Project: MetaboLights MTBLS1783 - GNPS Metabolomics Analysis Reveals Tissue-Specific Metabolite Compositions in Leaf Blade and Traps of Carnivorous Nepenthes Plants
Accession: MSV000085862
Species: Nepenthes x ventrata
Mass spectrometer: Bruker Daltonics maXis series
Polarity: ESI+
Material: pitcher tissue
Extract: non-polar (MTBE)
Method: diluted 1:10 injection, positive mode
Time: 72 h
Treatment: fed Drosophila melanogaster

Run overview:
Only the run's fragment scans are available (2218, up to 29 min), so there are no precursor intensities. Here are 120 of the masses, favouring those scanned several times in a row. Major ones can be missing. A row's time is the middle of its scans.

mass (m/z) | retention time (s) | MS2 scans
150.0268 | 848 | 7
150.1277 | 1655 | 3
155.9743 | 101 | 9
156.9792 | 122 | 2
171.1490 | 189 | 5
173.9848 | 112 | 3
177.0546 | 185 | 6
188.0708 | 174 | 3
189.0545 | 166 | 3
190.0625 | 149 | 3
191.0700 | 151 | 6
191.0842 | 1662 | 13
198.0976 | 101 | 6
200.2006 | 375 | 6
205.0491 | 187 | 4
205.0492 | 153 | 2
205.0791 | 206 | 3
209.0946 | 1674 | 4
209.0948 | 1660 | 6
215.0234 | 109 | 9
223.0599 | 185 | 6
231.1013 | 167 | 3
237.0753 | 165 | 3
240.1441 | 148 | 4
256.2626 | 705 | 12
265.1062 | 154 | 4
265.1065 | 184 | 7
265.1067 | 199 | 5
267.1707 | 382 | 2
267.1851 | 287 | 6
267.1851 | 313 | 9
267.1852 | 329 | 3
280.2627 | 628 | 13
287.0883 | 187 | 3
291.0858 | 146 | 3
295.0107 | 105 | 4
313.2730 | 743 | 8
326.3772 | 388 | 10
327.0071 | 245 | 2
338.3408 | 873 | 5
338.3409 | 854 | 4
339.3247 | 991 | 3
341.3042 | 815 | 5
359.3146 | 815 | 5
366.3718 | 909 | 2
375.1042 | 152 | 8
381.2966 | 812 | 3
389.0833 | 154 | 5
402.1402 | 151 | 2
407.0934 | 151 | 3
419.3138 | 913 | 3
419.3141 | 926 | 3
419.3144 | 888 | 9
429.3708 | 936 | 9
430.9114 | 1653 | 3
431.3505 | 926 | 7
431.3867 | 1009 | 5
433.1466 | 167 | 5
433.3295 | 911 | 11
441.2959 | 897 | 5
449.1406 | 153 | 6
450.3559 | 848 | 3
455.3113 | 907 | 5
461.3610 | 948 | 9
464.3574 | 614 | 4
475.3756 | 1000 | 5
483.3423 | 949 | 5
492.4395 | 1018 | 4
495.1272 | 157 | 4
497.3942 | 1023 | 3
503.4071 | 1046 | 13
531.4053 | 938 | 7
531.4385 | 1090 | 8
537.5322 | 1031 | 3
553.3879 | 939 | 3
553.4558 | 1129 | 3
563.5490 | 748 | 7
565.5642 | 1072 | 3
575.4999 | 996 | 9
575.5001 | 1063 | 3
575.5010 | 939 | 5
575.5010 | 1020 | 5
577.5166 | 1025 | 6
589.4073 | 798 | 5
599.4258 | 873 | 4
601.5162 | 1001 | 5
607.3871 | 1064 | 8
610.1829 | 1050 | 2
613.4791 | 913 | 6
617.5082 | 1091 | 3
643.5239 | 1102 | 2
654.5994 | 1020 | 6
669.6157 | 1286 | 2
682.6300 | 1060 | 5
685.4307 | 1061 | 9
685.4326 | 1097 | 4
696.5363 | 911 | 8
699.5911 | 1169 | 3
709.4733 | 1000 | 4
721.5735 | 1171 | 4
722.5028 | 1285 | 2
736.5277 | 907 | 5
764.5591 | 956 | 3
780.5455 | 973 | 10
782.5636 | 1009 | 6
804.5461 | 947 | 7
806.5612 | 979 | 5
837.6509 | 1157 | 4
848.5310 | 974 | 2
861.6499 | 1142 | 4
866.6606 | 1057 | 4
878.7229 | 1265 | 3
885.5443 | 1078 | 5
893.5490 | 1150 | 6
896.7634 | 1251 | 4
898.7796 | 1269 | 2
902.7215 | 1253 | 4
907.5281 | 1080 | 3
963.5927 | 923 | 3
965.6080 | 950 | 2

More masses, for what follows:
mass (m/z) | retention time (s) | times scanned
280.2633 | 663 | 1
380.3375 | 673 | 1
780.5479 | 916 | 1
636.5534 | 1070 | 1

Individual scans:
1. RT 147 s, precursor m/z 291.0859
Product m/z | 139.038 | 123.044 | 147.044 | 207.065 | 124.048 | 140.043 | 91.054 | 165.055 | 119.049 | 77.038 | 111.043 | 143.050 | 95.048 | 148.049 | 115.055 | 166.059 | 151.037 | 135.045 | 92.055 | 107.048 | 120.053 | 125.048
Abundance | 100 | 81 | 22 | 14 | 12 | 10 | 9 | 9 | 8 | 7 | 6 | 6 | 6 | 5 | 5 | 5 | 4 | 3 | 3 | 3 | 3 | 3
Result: Level 3: C15H14O6 | [M+H]+ | epicatechin or isomer | Oc1cc(O)c2c(c1)OC(c1ccc(O)c(O)c1)C(O)C2 Could also be 3`,4,4`,5,7-Pentahydroxyflavan (Oc1cc(O)c2c(c1)OC(c1ccc(O)c(O)c1)CC2O).
Assigned peaks: 77.038 = C6H5+ | 91.054 = C7H7+ | 95.048 = C6H7O+ | 111.043 = C6H7O2+ | 115.055 = C9H7+ | 119.049 = C8H7O+ | 123.044 = C7H7O2+ | 139.038 = C7H7O3+ | 143.050 = C10H7O+ | 147.044 = C9H7O2+ | 151.037 = C8H7O3+ | 165.055 = C9H9O3+ | 207.065 = C11H11O4+ (C4H4O2 lost)

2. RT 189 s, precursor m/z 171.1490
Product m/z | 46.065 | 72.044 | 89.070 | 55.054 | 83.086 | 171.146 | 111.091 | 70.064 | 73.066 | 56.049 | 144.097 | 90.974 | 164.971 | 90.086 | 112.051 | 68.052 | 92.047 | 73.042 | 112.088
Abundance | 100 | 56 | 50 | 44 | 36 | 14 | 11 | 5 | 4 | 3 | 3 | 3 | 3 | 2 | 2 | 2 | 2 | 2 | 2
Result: Best structure, with high confidence: 3-Cyclohexyl-1,1-dimethylurea, CN(C)C(=O)NC1CCCCC1 (C9H18N2O, [M+H]+).
Chance of each structure for C9H18N2O [M+H]+: 3-Cyclohexyl-1,1-dimethylurea, CN(C)C(=O)NC1CCCCC1: 0.91 | something else: 0.09
Assigned peaks: 46.065 = C2H8N+ | 55.054 = C4H7+ | 70.064 = C4H8N+ | 72.044 = C3H6NO+ (C6H13N lost) | 83.086 = C6H11+ (piece *C1CCCCC1) | 89.070 = C3H9N2O+ (C6H10 lost) | 111.091 = C6H11N2+ (C3H8O lost)

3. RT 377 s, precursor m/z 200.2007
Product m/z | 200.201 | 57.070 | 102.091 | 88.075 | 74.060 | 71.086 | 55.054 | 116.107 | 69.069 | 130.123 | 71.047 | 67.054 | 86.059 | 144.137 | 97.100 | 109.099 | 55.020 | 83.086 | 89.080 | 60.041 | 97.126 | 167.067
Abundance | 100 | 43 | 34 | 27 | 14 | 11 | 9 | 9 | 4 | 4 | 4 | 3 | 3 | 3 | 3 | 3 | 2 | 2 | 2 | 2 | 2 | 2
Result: [M+H]+ of C12H25NO; probably Dodecanamide, CCCCCCCCCCCC(N)=O or a near isomer.
Assigned peaks: 55.054 = C4H7+ | 57.070 = C4H9+ | 67.054 = C5H7+ | 69.069 = C5H9+ | 71.086 = C5H11+ | 74.060 = C3H8NO+ | 83.086 = C6H11+ | 86.059 = C4H8NO+ | 88.075 = C4H10NO+ | 97.100 = C7H13+ | 102.091 = C5H12NO+ (C7H14 lost) | 109.099 = C8H13+ | 116.107 = C6H14NO+ (C6H12 lost) | 130.123 = C7H16NO+ (C5H10 lost) | 144.137 = C8H18NO+ (C4H8 lost) | 200.201 = precursor

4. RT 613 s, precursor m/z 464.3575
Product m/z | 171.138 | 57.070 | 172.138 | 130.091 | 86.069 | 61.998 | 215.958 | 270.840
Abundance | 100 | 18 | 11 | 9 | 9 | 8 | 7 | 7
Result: [M+NH4]+ of C24H46O7, probably Tetraethylene glycol di(2-ethylhexanoate), CCCCC(CC)C(=O)OCCOCCOCCOCCOC(=O)C(CC)CCCC. This scan alone may not settle the call.
Chance of each structure for C24H46O7 [M+NH4]+: Tetraethylene glycol di(2-ethylhexanoate), CCCCC(CC)C(=O)OCCOCCOCCOCCOC(=O)C(CC)CCCC: 0.85 | something else: 0.15
Assigned peaks: 57.070 = C4H9+ (piece *CCCC) | 171.138 = C10H19O2+ (piece *CCOC(=O)C(CC)CCCC)

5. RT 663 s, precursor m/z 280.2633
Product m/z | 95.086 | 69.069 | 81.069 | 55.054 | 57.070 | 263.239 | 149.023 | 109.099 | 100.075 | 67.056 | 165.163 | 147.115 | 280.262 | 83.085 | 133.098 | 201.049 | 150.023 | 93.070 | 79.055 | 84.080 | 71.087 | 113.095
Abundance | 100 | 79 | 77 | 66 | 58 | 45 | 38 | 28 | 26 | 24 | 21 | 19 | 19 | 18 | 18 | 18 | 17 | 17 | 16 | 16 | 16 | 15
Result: Tentatively the lipid FA 18:2 amide (C18H33NO, [M+H]+).
Assigned peaks: 55.054 = C4H7+ | 57.070 = C4H9+ | 69.069 = C5H9+ | 79.055 = C6H7+ | 81.069 = C6H9+ | 83.085 = C6H11+ | 84.080 = C5H10N+ | 93.070 = C7H9+ | 95.086 = C7H11+ | 100.075 = C5H10NO+ | 109.099 = C8H13+ | 113.095 = C7H13O+ | 147.115 = C11H15+ | 165.163 = C12H21+ | 280.262 = precursor

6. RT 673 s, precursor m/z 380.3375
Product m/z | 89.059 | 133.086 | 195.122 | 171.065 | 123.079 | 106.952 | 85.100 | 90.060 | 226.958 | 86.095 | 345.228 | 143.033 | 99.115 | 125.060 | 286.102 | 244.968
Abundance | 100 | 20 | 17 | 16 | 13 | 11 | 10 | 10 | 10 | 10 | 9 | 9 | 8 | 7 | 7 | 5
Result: [M+NH4]+ of C20H42O5; a weak lead is 3,6,9,12-Tetraoxatetracosan-1-ol, CCCCCCCCCCCCOCCOCCOCCOCCO or something close to it.
Assigned peaks: 85.100 = C6H13+ | 123.079 = C8H11O+ | 125.060 = C7H9O2+ | 195.122 = C8H19O5+

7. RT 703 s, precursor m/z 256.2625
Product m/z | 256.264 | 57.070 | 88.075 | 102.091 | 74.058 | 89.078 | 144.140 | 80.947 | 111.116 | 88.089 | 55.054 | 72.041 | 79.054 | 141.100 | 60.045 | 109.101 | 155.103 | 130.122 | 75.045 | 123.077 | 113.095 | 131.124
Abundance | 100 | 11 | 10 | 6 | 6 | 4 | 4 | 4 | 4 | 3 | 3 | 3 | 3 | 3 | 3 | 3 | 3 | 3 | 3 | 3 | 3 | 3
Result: Likely formula C16H33NO ([M+H]+, ion C16H34NO+).
Chance of each structure for C16H33NO [M+H]+: Palmitamide, CCCCCCCCCCCCCCCC(N)=O: 0.26 | something else: 0.74
Assigned peaks: 55.054 = C4H7+ | 57.070 = C4H9+ | 60.045 = C2H6NO+ | 79.054 = C6H7+ | 88.075 = C4H10NO+ | 102.091 = C5H12NO+ | 109.101 = C8H13+ | 111.116 = C8H15+ | 113.095 = C7H13O+ | 130.122 = C7H16NO+ | 256.264 = precursor

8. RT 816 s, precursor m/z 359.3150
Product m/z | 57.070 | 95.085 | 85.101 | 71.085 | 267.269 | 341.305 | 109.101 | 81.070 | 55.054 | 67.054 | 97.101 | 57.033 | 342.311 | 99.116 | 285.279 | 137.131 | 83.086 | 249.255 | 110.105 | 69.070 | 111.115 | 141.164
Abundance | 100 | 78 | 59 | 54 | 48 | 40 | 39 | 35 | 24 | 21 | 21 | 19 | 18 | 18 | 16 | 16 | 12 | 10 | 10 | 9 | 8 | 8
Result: C21H42O4, seen as [M+H]+: MG 18:0.
Assigned peaks: 55.054 = C4H7+ | 57.033 = C3H5O+ | 57.070 = C4H9+ | 67.054 = C5H7+ | 69.070 = C5H9+ | 71.085 = C5H11+ | 81.070 = C6H9+ | 83.086 = C6H11+ | 85.101 = C6H13+ | 95.085 = C7H11+ | 97.101 = C7H13+ | 99.116 = C7H15+ | 109.101 = C8H13+ | 111.115 = C8H15+ | 137.131 = C10H17+ | 249.255 = C18H33+ | 267.269 = C18H35O+ (C3H8O3 lost) | 285.279 = C18H37O2+ (C3H6O2 lost) | 341.305 = C21H41O3+ (H2O lost)

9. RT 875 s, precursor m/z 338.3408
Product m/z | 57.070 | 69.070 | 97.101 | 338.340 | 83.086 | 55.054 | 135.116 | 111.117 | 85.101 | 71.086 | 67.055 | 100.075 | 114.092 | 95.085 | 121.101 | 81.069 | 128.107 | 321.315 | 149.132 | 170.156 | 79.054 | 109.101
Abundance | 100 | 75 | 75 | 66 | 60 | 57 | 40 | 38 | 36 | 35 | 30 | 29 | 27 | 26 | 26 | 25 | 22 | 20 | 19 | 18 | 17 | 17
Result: FA 22:1 amide, C22H43NO, [M+H]+ (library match).
Assigned peaks: 55.054 = C4H7+ | 57.070 = C4H9+ | 67.055 = C5H7+ | 69.070 = C5H9+ | 71.086 = C5H11+ | 79.054 = C6H7+ | 81.069 = C6H9+ | 83.086 = C6H11+ | 85.101 = C6H13+ | 95.085 = C7H11+ | 97.101 = C7H13+ | 100.075 = C5H10NO+ | 109.101 = C8H13+ | 111.117 = C8H15+ | 114.092 = C6H12NO+ | 121.101 = C9H13+ | 128.107 = C7H14NO+ | 135.116 = C10H15+ | 149.132 = C11H17+ | 321.315 = C22H41O+ (NH3 lost) | 338.340 = precursor

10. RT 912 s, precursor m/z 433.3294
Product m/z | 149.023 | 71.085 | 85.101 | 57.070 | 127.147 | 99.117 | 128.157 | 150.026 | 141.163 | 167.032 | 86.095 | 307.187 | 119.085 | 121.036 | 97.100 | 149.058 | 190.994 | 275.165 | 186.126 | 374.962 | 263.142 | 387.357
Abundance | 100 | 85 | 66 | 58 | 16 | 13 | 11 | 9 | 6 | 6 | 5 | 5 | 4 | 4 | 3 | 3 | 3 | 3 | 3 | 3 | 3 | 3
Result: Likely formula C27H44O4 ([M+H]+, ion C27H45O4+).
Chance of each structure for C27H44O4 [M+H]+: CC(C)CCCCCCCOC(=O)c1ccccc1C(=O)OCCCCCCC(C)C: 0.14 | 2-O-decyl 1-O-nonyl benzene-1,2-dicarboxylate, CCCCCCCCCCOC(=O)c1ccccc1C(=O)OCCCCCCCCC: 0.09 | something else: 0.77
Assigned peaks: 57.070 = C4H9+ | 71.085 = C5H11+ | 85.101 = C6H13+ | 99.117 = C7H15+ | 119.085 = C9H11+ | 127.147 = C9H19+ | 141.163 = C10H21+ | 149.023 = C8H5O3+ | 167.032 = C8H7O4+ | 307.187 = C18H27O4+

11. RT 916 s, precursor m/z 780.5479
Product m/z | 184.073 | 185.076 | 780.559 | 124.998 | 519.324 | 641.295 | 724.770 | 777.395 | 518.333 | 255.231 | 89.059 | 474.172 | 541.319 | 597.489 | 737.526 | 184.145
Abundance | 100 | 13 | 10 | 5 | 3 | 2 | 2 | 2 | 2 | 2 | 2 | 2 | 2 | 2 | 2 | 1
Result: Level 3: PC 36:5 | C44H78NO8P | [M+H]+.
Assigned peaks: 124.998 = C2H6O4P+ | 184.073 = C5H15NO4P+ | 780.559 = precursor

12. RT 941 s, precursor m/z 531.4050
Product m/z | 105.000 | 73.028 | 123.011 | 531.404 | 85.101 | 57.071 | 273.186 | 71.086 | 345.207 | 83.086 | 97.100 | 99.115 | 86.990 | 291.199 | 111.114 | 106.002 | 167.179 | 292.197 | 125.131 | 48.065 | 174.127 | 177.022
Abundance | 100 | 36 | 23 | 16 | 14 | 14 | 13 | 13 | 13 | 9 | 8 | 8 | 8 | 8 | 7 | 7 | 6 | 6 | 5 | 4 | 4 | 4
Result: Level 3: C30H58O5S | [M+H]+ | CCCCCCCCCCCCOC(=O)CCSCCC(=O)OCCCCCCC(O)CCCCC or isomer Chain, branch and double-bond positions are not determined.
Assigned peaks: 71.086 = C5H11+ | 73.028 = C3H5O2+ | 83.086 = C6H11+ | 85.101 = C6H13+ | 97.100 = C7H13+ | 99.115 = C7H15+ | 105.000 = C3H5O2S+ | 123.011 = C3H7O3S+ | 125.131 = C9H17+ | 167.179 = C12H23+ | 177.022 = C6H9O4S+ | 291.199 = C15H31O3S+ | 345.207 = C18H33O4S+ | 531.404 = precursor

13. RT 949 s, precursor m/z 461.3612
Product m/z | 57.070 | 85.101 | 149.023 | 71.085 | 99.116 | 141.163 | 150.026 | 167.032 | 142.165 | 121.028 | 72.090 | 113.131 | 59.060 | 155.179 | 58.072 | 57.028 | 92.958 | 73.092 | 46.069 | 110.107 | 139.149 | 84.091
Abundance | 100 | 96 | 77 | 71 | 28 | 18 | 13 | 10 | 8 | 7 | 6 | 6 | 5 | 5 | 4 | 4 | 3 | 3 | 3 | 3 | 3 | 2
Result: [M+H]+ of C29H48O4; a weak lead is CC(C)CCCCCCCCOC(=O)c1ccccc1C(=O)OCCCCCCCC(C)C or something close to it. Class: Benzene and substituted derivatives.
Chance of each structure for C29H48O4 [M+H]+: CC(C)CCCCCCCCOC(=O)c1ccccc1C(=O)OCCCCCCCC(C)C: 0.16 | 1-O-decyl 2-O-undecyl benzene-1,2-dicarboxylate, CCCCCCCCCCCOC(=O)c1ccccc1C(=O)OCCCCCCCCCC: 0.08 | CC(C)CCCCCCCCCCOC(=O)c1ccccc1C(=O)OCCCCCC(C)C: 0.05 | 1-O-decyl 2-O-(9-methyldecyl) benzene-1,2-dicarboxylate, CCCCCCCCCCOC(=O)c1ccccc1C(=O)OCCCCCCCCC(C)C: 0.04 | 2-O-(8-methylnonyl) 1-O-undecyl benzene-1,2-dicarboxylate, CCCCCCCCCCCOC(=O)c1ccccc1C(=O)OCCCCCCCC(C)C: 0.03 | something else: 0.64
Assigned peaks: 57.070 = C4H9+ | 71.085 = C5H11+ | 85.101 = C6H13+ | 99.116 = C7H15+ | 113.131 = C8H17+ | 121.028 = C7H5O2+ | 141.163 = C10H21+ | 149.023 = C8H5O3+ | 155.179 = C11H23+ | 167.032 = C8H7O4+

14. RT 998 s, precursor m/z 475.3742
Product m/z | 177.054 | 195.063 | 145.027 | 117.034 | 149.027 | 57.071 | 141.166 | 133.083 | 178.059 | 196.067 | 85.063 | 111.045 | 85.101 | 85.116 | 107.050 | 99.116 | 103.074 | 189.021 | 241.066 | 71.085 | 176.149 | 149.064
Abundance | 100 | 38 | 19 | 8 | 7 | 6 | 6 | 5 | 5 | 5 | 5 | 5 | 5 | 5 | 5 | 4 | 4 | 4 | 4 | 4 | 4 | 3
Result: [M+H]+ of C30H50O4; a weak lead is icosyl (E)-3-(4-hydroxy-3-methoxyphenyl)prop-2-enoate, CCCCCCCCCCCCCCCCCCCCOC(=O)C=Cc1ccc(O)c(OC)c1 or something close to it. Class: Cinnamic acids and derivatives.
Assigned peaks: 57.071 = C4H9+ | 71.085 = C5H11+ | 85.063 = C5H9O+ | 85.101 = C6H13+ | 99.116 = C7H15+ | 103.074 = C5H11O2+ | 107.050 = C7H7O+ | 111.045 = C6H7O2+ | 117.034 = C8H5O+ | 145.027 = C9H5O2+ | 177.054 = C10H9O3+ | 195.063 = C10H11O4+

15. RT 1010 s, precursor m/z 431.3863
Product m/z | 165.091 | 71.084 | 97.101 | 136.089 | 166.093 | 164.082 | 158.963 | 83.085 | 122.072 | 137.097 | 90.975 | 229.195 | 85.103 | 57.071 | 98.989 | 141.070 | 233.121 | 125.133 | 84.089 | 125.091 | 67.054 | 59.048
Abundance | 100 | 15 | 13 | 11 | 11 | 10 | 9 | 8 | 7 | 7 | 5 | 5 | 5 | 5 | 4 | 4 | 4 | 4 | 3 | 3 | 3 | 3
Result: alpha-Tocopherol, Cc1c(C)c2c(c(C)c1O)CCC(C)(CCCC(C)CCCC(C)CCCC(C)C)O2 or a close isomer (C29H50O2, [M+H]+).
Chance of each structure for C29H50O2 [M+H]+: alpha-Tocopherol, Cc1c(C)c2c(c(C)c1O)CCC(C)(CCCC(C)CCCC(C)CCCC(C)C)O2: 0.46 | CCc1c(O)cc(C)c2c1CCC(C)(CCCC(C)CCCC(C)CCCC(C)C)O2: 0.09 | COc1cc2c(c(C)c1C)OC(C)(CCCC(C)CCCC(C)CCCC(C)C)CC2: 0.08 | 2-hexadecyl-2,5,7,8-tetramethyl-3,4-dihydrochromen-6-ol, CCCCCCCCCCCCCCCCC1(C)CCc2c(C)c(O)c(C)c(C)c2O1: 0.07 | Cc1c(C)c2c(c(C)c1O)CCC(C)(CCCC(C)CC(C)CCCCCC(C)C)O2: 0.06 | something else: 0.24
Assigned peaks: 71.084 = C5H11+ | 83.085 = C6H11+ | 97.101 = C7H13+ | 137.097 = C9H13O+ | 165.091 = C10H13O2+ | 229.195 = C17H25+

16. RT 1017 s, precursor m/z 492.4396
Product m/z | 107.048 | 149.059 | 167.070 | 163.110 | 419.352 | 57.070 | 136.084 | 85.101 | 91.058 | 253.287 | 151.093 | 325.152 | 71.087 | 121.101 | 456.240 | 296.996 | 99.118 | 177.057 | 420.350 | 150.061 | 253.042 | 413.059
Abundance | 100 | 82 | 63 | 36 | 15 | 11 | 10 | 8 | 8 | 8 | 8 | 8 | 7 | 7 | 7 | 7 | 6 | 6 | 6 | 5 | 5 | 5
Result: [M+NH4]+ of C31H54O3; a weak lead is octadecyl 3-(3-tert-butyl-4-hydroxyphenyl)propanoate, CCCCCCCCCCCCCCCCCCOC(=O)CCc1ccc(O)c(C(C)(C)C)c1 or something close to it. Class: Fatty Acyls.
Assigned peaks: 57.070 = C4H9+ | 71.087 = C5H11+ | 85.101 = C6H13+ | 107.048 = C7H7O+ | 121.101 = C9H13+ | 149.059 = C9H9O2+ | 163.110 = C11H15O+ | 167.070 = C9H11O3+ | 253.287 = C18H37+ | 419.352 = C27H47O3+ (C4H11N lost) | 420.350 = C26H46NO3+ (C5H12 lost)

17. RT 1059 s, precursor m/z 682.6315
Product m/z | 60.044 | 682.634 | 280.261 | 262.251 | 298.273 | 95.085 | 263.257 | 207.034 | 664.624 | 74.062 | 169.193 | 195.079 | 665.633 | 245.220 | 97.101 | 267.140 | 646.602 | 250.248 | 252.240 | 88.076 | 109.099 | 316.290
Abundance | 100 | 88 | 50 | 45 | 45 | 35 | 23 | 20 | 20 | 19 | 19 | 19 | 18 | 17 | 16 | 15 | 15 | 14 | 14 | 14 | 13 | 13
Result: Tentatively the lipid Cer 42:1;O4 (C42H83NO5, [M+H]+).
Assigned peaks: 60.044 = C2H6NO+ | 88.076 = C4H10NO+ | 95.085 = C7H11+ | 97.101 = C7H13+ | 109.099 = C8H13+ | 169.193 = C12H25+ | 262.251 = C18H32N+ | 280.261 = C18H34NO+ | 298.273 = C18H36NO2+ | 664.624 = C42H82NO4+ (H2O lost) | 682.634 = precursor

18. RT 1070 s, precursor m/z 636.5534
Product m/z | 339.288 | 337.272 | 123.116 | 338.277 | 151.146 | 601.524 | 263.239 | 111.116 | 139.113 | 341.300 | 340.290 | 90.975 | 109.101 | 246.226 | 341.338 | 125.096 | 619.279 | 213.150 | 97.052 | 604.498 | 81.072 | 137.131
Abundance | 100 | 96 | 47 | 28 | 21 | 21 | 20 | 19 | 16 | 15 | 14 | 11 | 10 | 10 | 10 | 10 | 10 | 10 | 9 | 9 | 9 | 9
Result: Level 3: DG 18:1_18:2 | C39H70O5 | [M+NH4]+.
Assigned peaks: 109.101 = C8H13+ | 111.116 = C8H15+ | 123.116 = C9H15+ | 125.096 = C8H13O+ | 137.131 = C10H17+ | 337.272 = C21H37O3+ | 339.288 = C21H39O3+ | 341.338 = C22H45O2+

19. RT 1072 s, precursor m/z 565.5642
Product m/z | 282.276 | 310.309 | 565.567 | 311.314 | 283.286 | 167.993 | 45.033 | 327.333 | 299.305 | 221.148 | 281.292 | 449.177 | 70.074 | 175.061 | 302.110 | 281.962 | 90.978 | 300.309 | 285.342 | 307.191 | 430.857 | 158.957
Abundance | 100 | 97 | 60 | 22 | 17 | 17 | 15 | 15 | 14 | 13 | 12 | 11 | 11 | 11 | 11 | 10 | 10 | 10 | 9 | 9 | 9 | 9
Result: [M+H]+ of C36H72N2O2; a weak lead is N-[2-(hexadecanoylamino)ethyl]octadecanamide, CCCCCCCCCCCCCCCCCC(=O)NCCNC(=O)CCCCCCCCCCCCCCC or something close to it. This scan alone may not settle the call.
Assigned peaks: 45.033 = C2H5O+ | 281.292 = C18H37N2+ | 282.276 = C18H36NO+ | 299.305 = C18H39N2O+ | 310.309 = C20H40NO+ | 327.333 = C20H43N2O+ | 565.567 = precursor

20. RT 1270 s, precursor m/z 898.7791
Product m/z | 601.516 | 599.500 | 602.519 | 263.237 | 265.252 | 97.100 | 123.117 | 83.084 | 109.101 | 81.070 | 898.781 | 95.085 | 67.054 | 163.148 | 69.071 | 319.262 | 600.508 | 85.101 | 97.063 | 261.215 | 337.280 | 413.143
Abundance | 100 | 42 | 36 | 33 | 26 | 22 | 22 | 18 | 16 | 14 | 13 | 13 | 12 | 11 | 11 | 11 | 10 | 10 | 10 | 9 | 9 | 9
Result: Level 3: TG 54:5 | C57H100O6 | [M+NH4]+.
Assigned peaks: 67.054 = C5H7+ | 69.071 = C5H9+ | 81.070 = C6H9+ | 83.084 = C6H11+ | 85.101 = C6H13+ | 95.085 = C7H11+ | 97.063 = C6H9O+ | 97.100 = C7H13+ | 109.101 = C8H13+ | 123.117 = C9H15+ | 163.148 = C12H19+ | 263.237 = C18H31O+ | 265.252 = C18H33O+ | 319.262 = C21H35O2+ | 599.500 = C39H67O4+ | 601.516 = C39H69O4+ | 898.781 = precursor

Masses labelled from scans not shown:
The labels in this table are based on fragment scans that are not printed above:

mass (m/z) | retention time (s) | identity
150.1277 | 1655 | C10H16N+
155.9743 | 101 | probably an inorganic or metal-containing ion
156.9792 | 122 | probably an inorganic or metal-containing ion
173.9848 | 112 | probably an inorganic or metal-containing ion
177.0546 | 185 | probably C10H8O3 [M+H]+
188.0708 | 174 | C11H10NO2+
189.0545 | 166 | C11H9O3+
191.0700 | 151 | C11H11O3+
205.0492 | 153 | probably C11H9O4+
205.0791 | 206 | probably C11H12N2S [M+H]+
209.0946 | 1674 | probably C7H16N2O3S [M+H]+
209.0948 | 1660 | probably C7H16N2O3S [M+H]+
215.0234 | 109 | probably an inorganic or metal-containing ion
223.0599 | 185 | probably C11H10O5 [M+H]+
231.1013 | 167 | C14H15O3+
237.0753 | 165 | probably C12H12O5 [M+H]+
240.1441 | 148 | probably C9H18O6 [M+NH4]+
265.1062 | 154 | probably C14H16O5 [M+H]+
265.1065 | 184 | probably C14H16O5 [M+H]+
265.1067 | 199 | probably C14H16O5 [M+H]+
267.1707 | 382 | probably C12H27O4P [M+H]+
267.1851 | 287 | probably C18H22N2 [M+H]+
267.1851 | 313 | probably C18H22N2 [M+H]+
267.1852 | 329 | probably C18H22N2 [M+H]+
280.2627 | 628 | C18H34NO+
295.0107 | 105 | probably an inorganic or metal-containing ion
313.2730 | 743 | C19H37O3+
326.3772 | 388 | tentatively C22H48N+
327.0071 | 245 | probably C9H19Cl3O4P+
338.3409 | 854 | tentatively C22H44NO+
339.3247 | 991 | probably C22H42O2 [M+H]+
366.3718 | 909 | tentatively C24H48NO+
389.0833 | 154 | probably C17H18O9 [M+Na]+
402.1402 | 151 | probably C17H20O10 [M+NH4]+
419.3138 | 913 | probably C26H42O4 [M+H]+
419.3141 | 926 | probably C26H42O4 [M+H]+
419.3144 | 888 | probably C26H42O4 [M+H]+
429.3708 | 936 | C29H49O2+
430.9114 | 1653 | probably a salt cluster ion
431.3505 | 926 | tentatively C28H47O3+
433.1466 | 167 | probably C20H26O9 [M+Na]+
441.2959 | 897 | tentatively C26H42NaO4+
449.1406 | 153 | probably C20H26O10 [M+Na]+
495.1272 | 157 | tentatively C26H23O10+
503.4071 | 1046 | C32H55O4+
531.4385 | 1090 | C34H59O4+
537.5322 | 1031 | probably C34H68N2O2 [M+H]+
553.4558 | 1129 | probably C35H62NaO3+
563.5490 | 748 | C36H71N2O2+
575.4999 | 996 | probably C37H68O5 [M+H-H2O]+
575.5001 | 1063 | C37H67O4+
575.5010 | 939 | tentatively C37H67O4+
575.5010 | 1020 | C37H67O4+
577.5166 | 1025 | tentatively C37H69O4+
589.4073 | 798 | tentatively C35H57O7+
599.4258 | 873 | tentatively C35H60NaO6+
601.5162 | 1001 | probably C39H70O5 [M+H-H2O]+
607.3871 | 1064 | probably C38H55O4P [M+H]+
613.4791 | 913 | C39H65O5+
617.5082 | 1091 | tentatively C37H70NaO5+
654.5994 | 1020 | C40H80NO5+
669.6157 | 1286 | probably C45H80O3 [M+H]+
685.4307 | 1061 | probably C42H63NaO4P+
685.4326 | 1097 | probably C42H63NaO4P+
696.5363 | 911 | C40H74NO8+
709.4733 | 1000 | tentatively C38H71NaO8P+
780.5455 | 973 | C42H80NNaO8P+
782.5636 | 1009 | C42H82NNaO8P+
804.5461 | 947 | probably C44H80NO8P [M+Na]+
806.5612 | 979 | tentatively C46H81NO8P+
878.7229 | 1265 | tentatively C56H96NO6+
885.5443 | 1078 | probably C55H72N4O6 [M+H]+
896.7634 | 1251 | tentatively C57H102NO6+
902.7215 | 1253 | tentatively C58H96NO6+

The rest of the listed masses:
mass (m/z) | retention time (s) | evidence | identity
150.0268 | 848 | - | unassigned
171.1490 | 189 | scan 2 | 3-Cyclohexyl-1,1-dimethylurea, C9H18N2O [M+H]+
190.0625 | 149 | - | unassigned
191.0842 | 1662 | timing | probably [M+H-H2O]+ of the molecule that gives 209.0948 (C7H16N2O3S)
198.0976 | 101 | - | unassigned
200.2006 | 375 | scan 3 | likely Dodecanamide or an isomer, C12H25NO [M+H]+, usually a lab contaminant
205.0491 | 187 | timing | probably [M+H-H2O]+ of the molecule that gives 223.0599 (C11H10O5)
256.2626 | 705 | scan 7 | probably C16H33NO [M+H]+
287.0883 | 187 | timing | probably [M+Na]+ of the molecule that gives 265.1065 (C14H16O5)
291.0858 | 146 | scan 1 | tentatively epicatechin or an isomer, C15H14O6 [M+H]+
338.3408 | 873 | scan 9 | putatively FA 22:1 amide, C22H43NO [M+H]+, usually a lab contaminant
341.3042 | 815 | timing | probably [M+H-H2O]+ of the molecule that gives 359.3146 (putatively MG 18:0)
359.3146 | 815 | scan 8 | putatively MG 18:0, C21H42O4 [M+H]+
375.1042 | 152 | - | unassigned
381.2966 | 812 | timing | probably [M+Na]+ of the molecule that gives 359.3146 (putatively MG 18:0)
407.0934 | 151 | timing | probably [M+Na]+ of the molecule that gives 402.1402 (C17H20O10)
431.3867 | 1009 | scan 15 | alpha-Tocopherol or an isomer, C29H50O2 [M+H]+
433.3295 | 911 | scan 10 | probably C27H44O4 [M+H]+
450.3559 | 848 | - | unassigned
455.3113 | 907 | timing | probably [M+Na]+ of the molecule that gives 433.3295 (C27H44O4)
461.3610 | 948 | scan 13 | tentatively CC(C)CCCCCCCCOC(=O)c1ccccc1C(=O)OCCCCCCCC(C)C or an isomer, C29H48O4 [M+H]+, usually a lab contaminant
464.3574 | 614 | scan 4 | likely Tetraethylene glycol di(2-ethylhexanoate), C24H46O7 [M+NH4]+, usually a lab contaminant
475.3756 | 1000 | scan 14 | tentatively icosyl (E)-3-(4-hydroxy-3-methoxyphenyl)prop-2-enoate or an isomer, C30H50O4 [M+H]+
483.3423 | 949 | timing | probably [M+Na]+ of the molecule that gives 461.3610 (C29H48O4), usually a lab contaminant
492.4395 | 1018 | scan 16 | tentatively octadecyl 3-(3-tert-butyl-4-hydroxyphenyl)propanoate or an isomer, C31H54O3 [M+NH4]+, usually a lab contaminant
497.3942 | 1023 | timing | probably [M+Na]+ of the molecule that gives 492.4395 (C31H54O3), usually a lab contaminant
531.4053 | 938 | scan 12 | tentatively CCCCCCCCCCCCOC(=O)CCSCCC(=O)OCCCCCCC(O)CCCCC or an isomer, C30H58O5S [M+H]+, usually a lab contaminant
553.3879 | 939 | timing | probably [M+Na]+ of the molecule that gives 531.4053 (tentatively CCCCCCCCCCCCOC(=O)CCSCCC(=O)OCCCCCCC(O)CCCCC or an isomer), usually a lab contaminant
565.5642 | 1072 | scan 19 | tentatively N-[2-(hexadecanoylamino)ethyl]octadecanamide or an isomer, C36H72N2O2 [M+H]+, usually a lab contaminant
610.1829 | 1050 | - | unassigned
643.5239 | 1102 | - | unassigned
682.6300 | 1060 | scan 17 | tentatively Cer 42:1;O4, C42H83NO5 [M+H]+
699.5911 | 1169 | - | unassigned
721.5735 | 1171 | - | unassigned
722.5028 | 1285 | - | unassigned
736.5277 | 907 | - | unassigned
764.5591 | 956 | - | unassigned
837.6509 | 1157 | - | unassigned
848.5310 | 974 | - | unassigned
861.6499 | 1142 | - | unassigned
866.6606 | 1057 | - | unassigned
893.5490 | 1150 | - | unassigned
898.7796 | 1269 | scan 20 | TG 54:5, C57H100O6 [M+NH4]+
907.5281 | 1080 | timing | probably [M+Na]+ of the molecule that gives 885.5443 (C55H72N4O6)
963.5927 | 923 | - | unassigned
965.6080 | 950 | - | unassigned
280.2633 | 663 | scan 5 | tentatively FA 18:2 amide, C18H33NO [M+H]+
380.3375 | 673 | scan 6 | tentatively 3,6,9,12-Tetraoxatetracosan-1-ol or an isomer, C20H42O5 [M+NH4]+, usually a lab contaminant
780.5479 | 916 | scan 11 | PC 36:5, C44H78NO8P [M+H]+
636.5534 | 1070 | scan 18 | DG 18:1_18:2, C39H70O5 [M+NH4]+

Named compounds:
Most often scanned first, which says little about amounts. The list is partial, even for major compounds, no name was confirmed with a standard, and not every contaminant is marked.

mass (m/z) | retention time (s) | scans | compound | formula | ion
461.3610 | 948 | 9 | tentatively CC(C)CCCCCCCCOC(=O)c1ccccc1C(=O)OCCCCCCCC(C)C or an isomer, usually a lab contaminant | C29H48O4 | [M+H]+
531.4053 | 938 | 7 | tentatively CCCCCCCCCCCCOC(=O)CCSCCC(=O)OCCCCCCC(O)CCCCC or an isomer, usually a lab contaminant | C30H58O5S | [M+H]+
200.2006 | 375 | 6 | likely Dodecanamide or an isomer, usually a lab contaminant | C12H25NO | [M+H]+
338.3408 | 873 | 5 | putatively FA 22:1 amide, usually a lab contaminant | C22H43NO | [M+H]+
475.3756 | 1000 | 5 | tentatively icosyl (E)-3-(4-hydroxy-3-methoxyphenyl)prop-2-enoate or an isomer | C30H50O4 | [M+H]+
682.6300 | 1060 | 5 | tentatively Cer 42:1;O4 | C42H83NO5 | [M+H]+
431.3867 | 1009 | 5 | alpha-Tocopherol or an isomer | C29H50O2 | [M+H]+
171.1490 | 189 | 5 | 3-Cyclohexyl-1,1-dimethylurea | C9H18N2O | [M+H]+
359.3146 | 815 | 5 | putatively MG 18:0 | C21H42O4 | [M+H]+
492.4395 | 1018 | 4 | tentatively octadecyl 3-(3-tert-butyl-4-hydroxyphenyl)propanoate or an isomer, usually a lab contaminant | C31H54O3 | [M+NH4]+
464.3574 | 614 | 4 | likely Tetraethylene glycol di(2-ethylhexanoate), usually a lab contaminant | C24H46O7 | [M+NH4]+
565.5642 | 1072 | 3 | tentatively N-[2-(hexadecanoylamino)ethyl]octadecanamide or an isomer, usually a lab contaminant | C36H72N2O2 | [M+H]+
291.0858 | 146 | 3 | tentatively epicatechin or an isomer | C15H14O6 | [M+H]+
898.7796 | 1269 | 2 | TG 54:5 | C57H100O6 | [M+NH4]+
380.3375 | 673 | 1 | tentatively 3,6,9,12-Tetraoxatetracosan-1-ol or an isomer, usually a lab contaminant | C20H42O5 | [M+NH4]+
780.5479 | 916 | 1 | PC 36:5 | C44H78NO8P | [M+H]+
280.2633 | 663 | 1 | tentatively FA 18:2 amide | C18H33NO | [M+H]+
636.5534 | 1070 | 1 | DG 18:1_18:2 | C39H70O5 | [M+NH4]+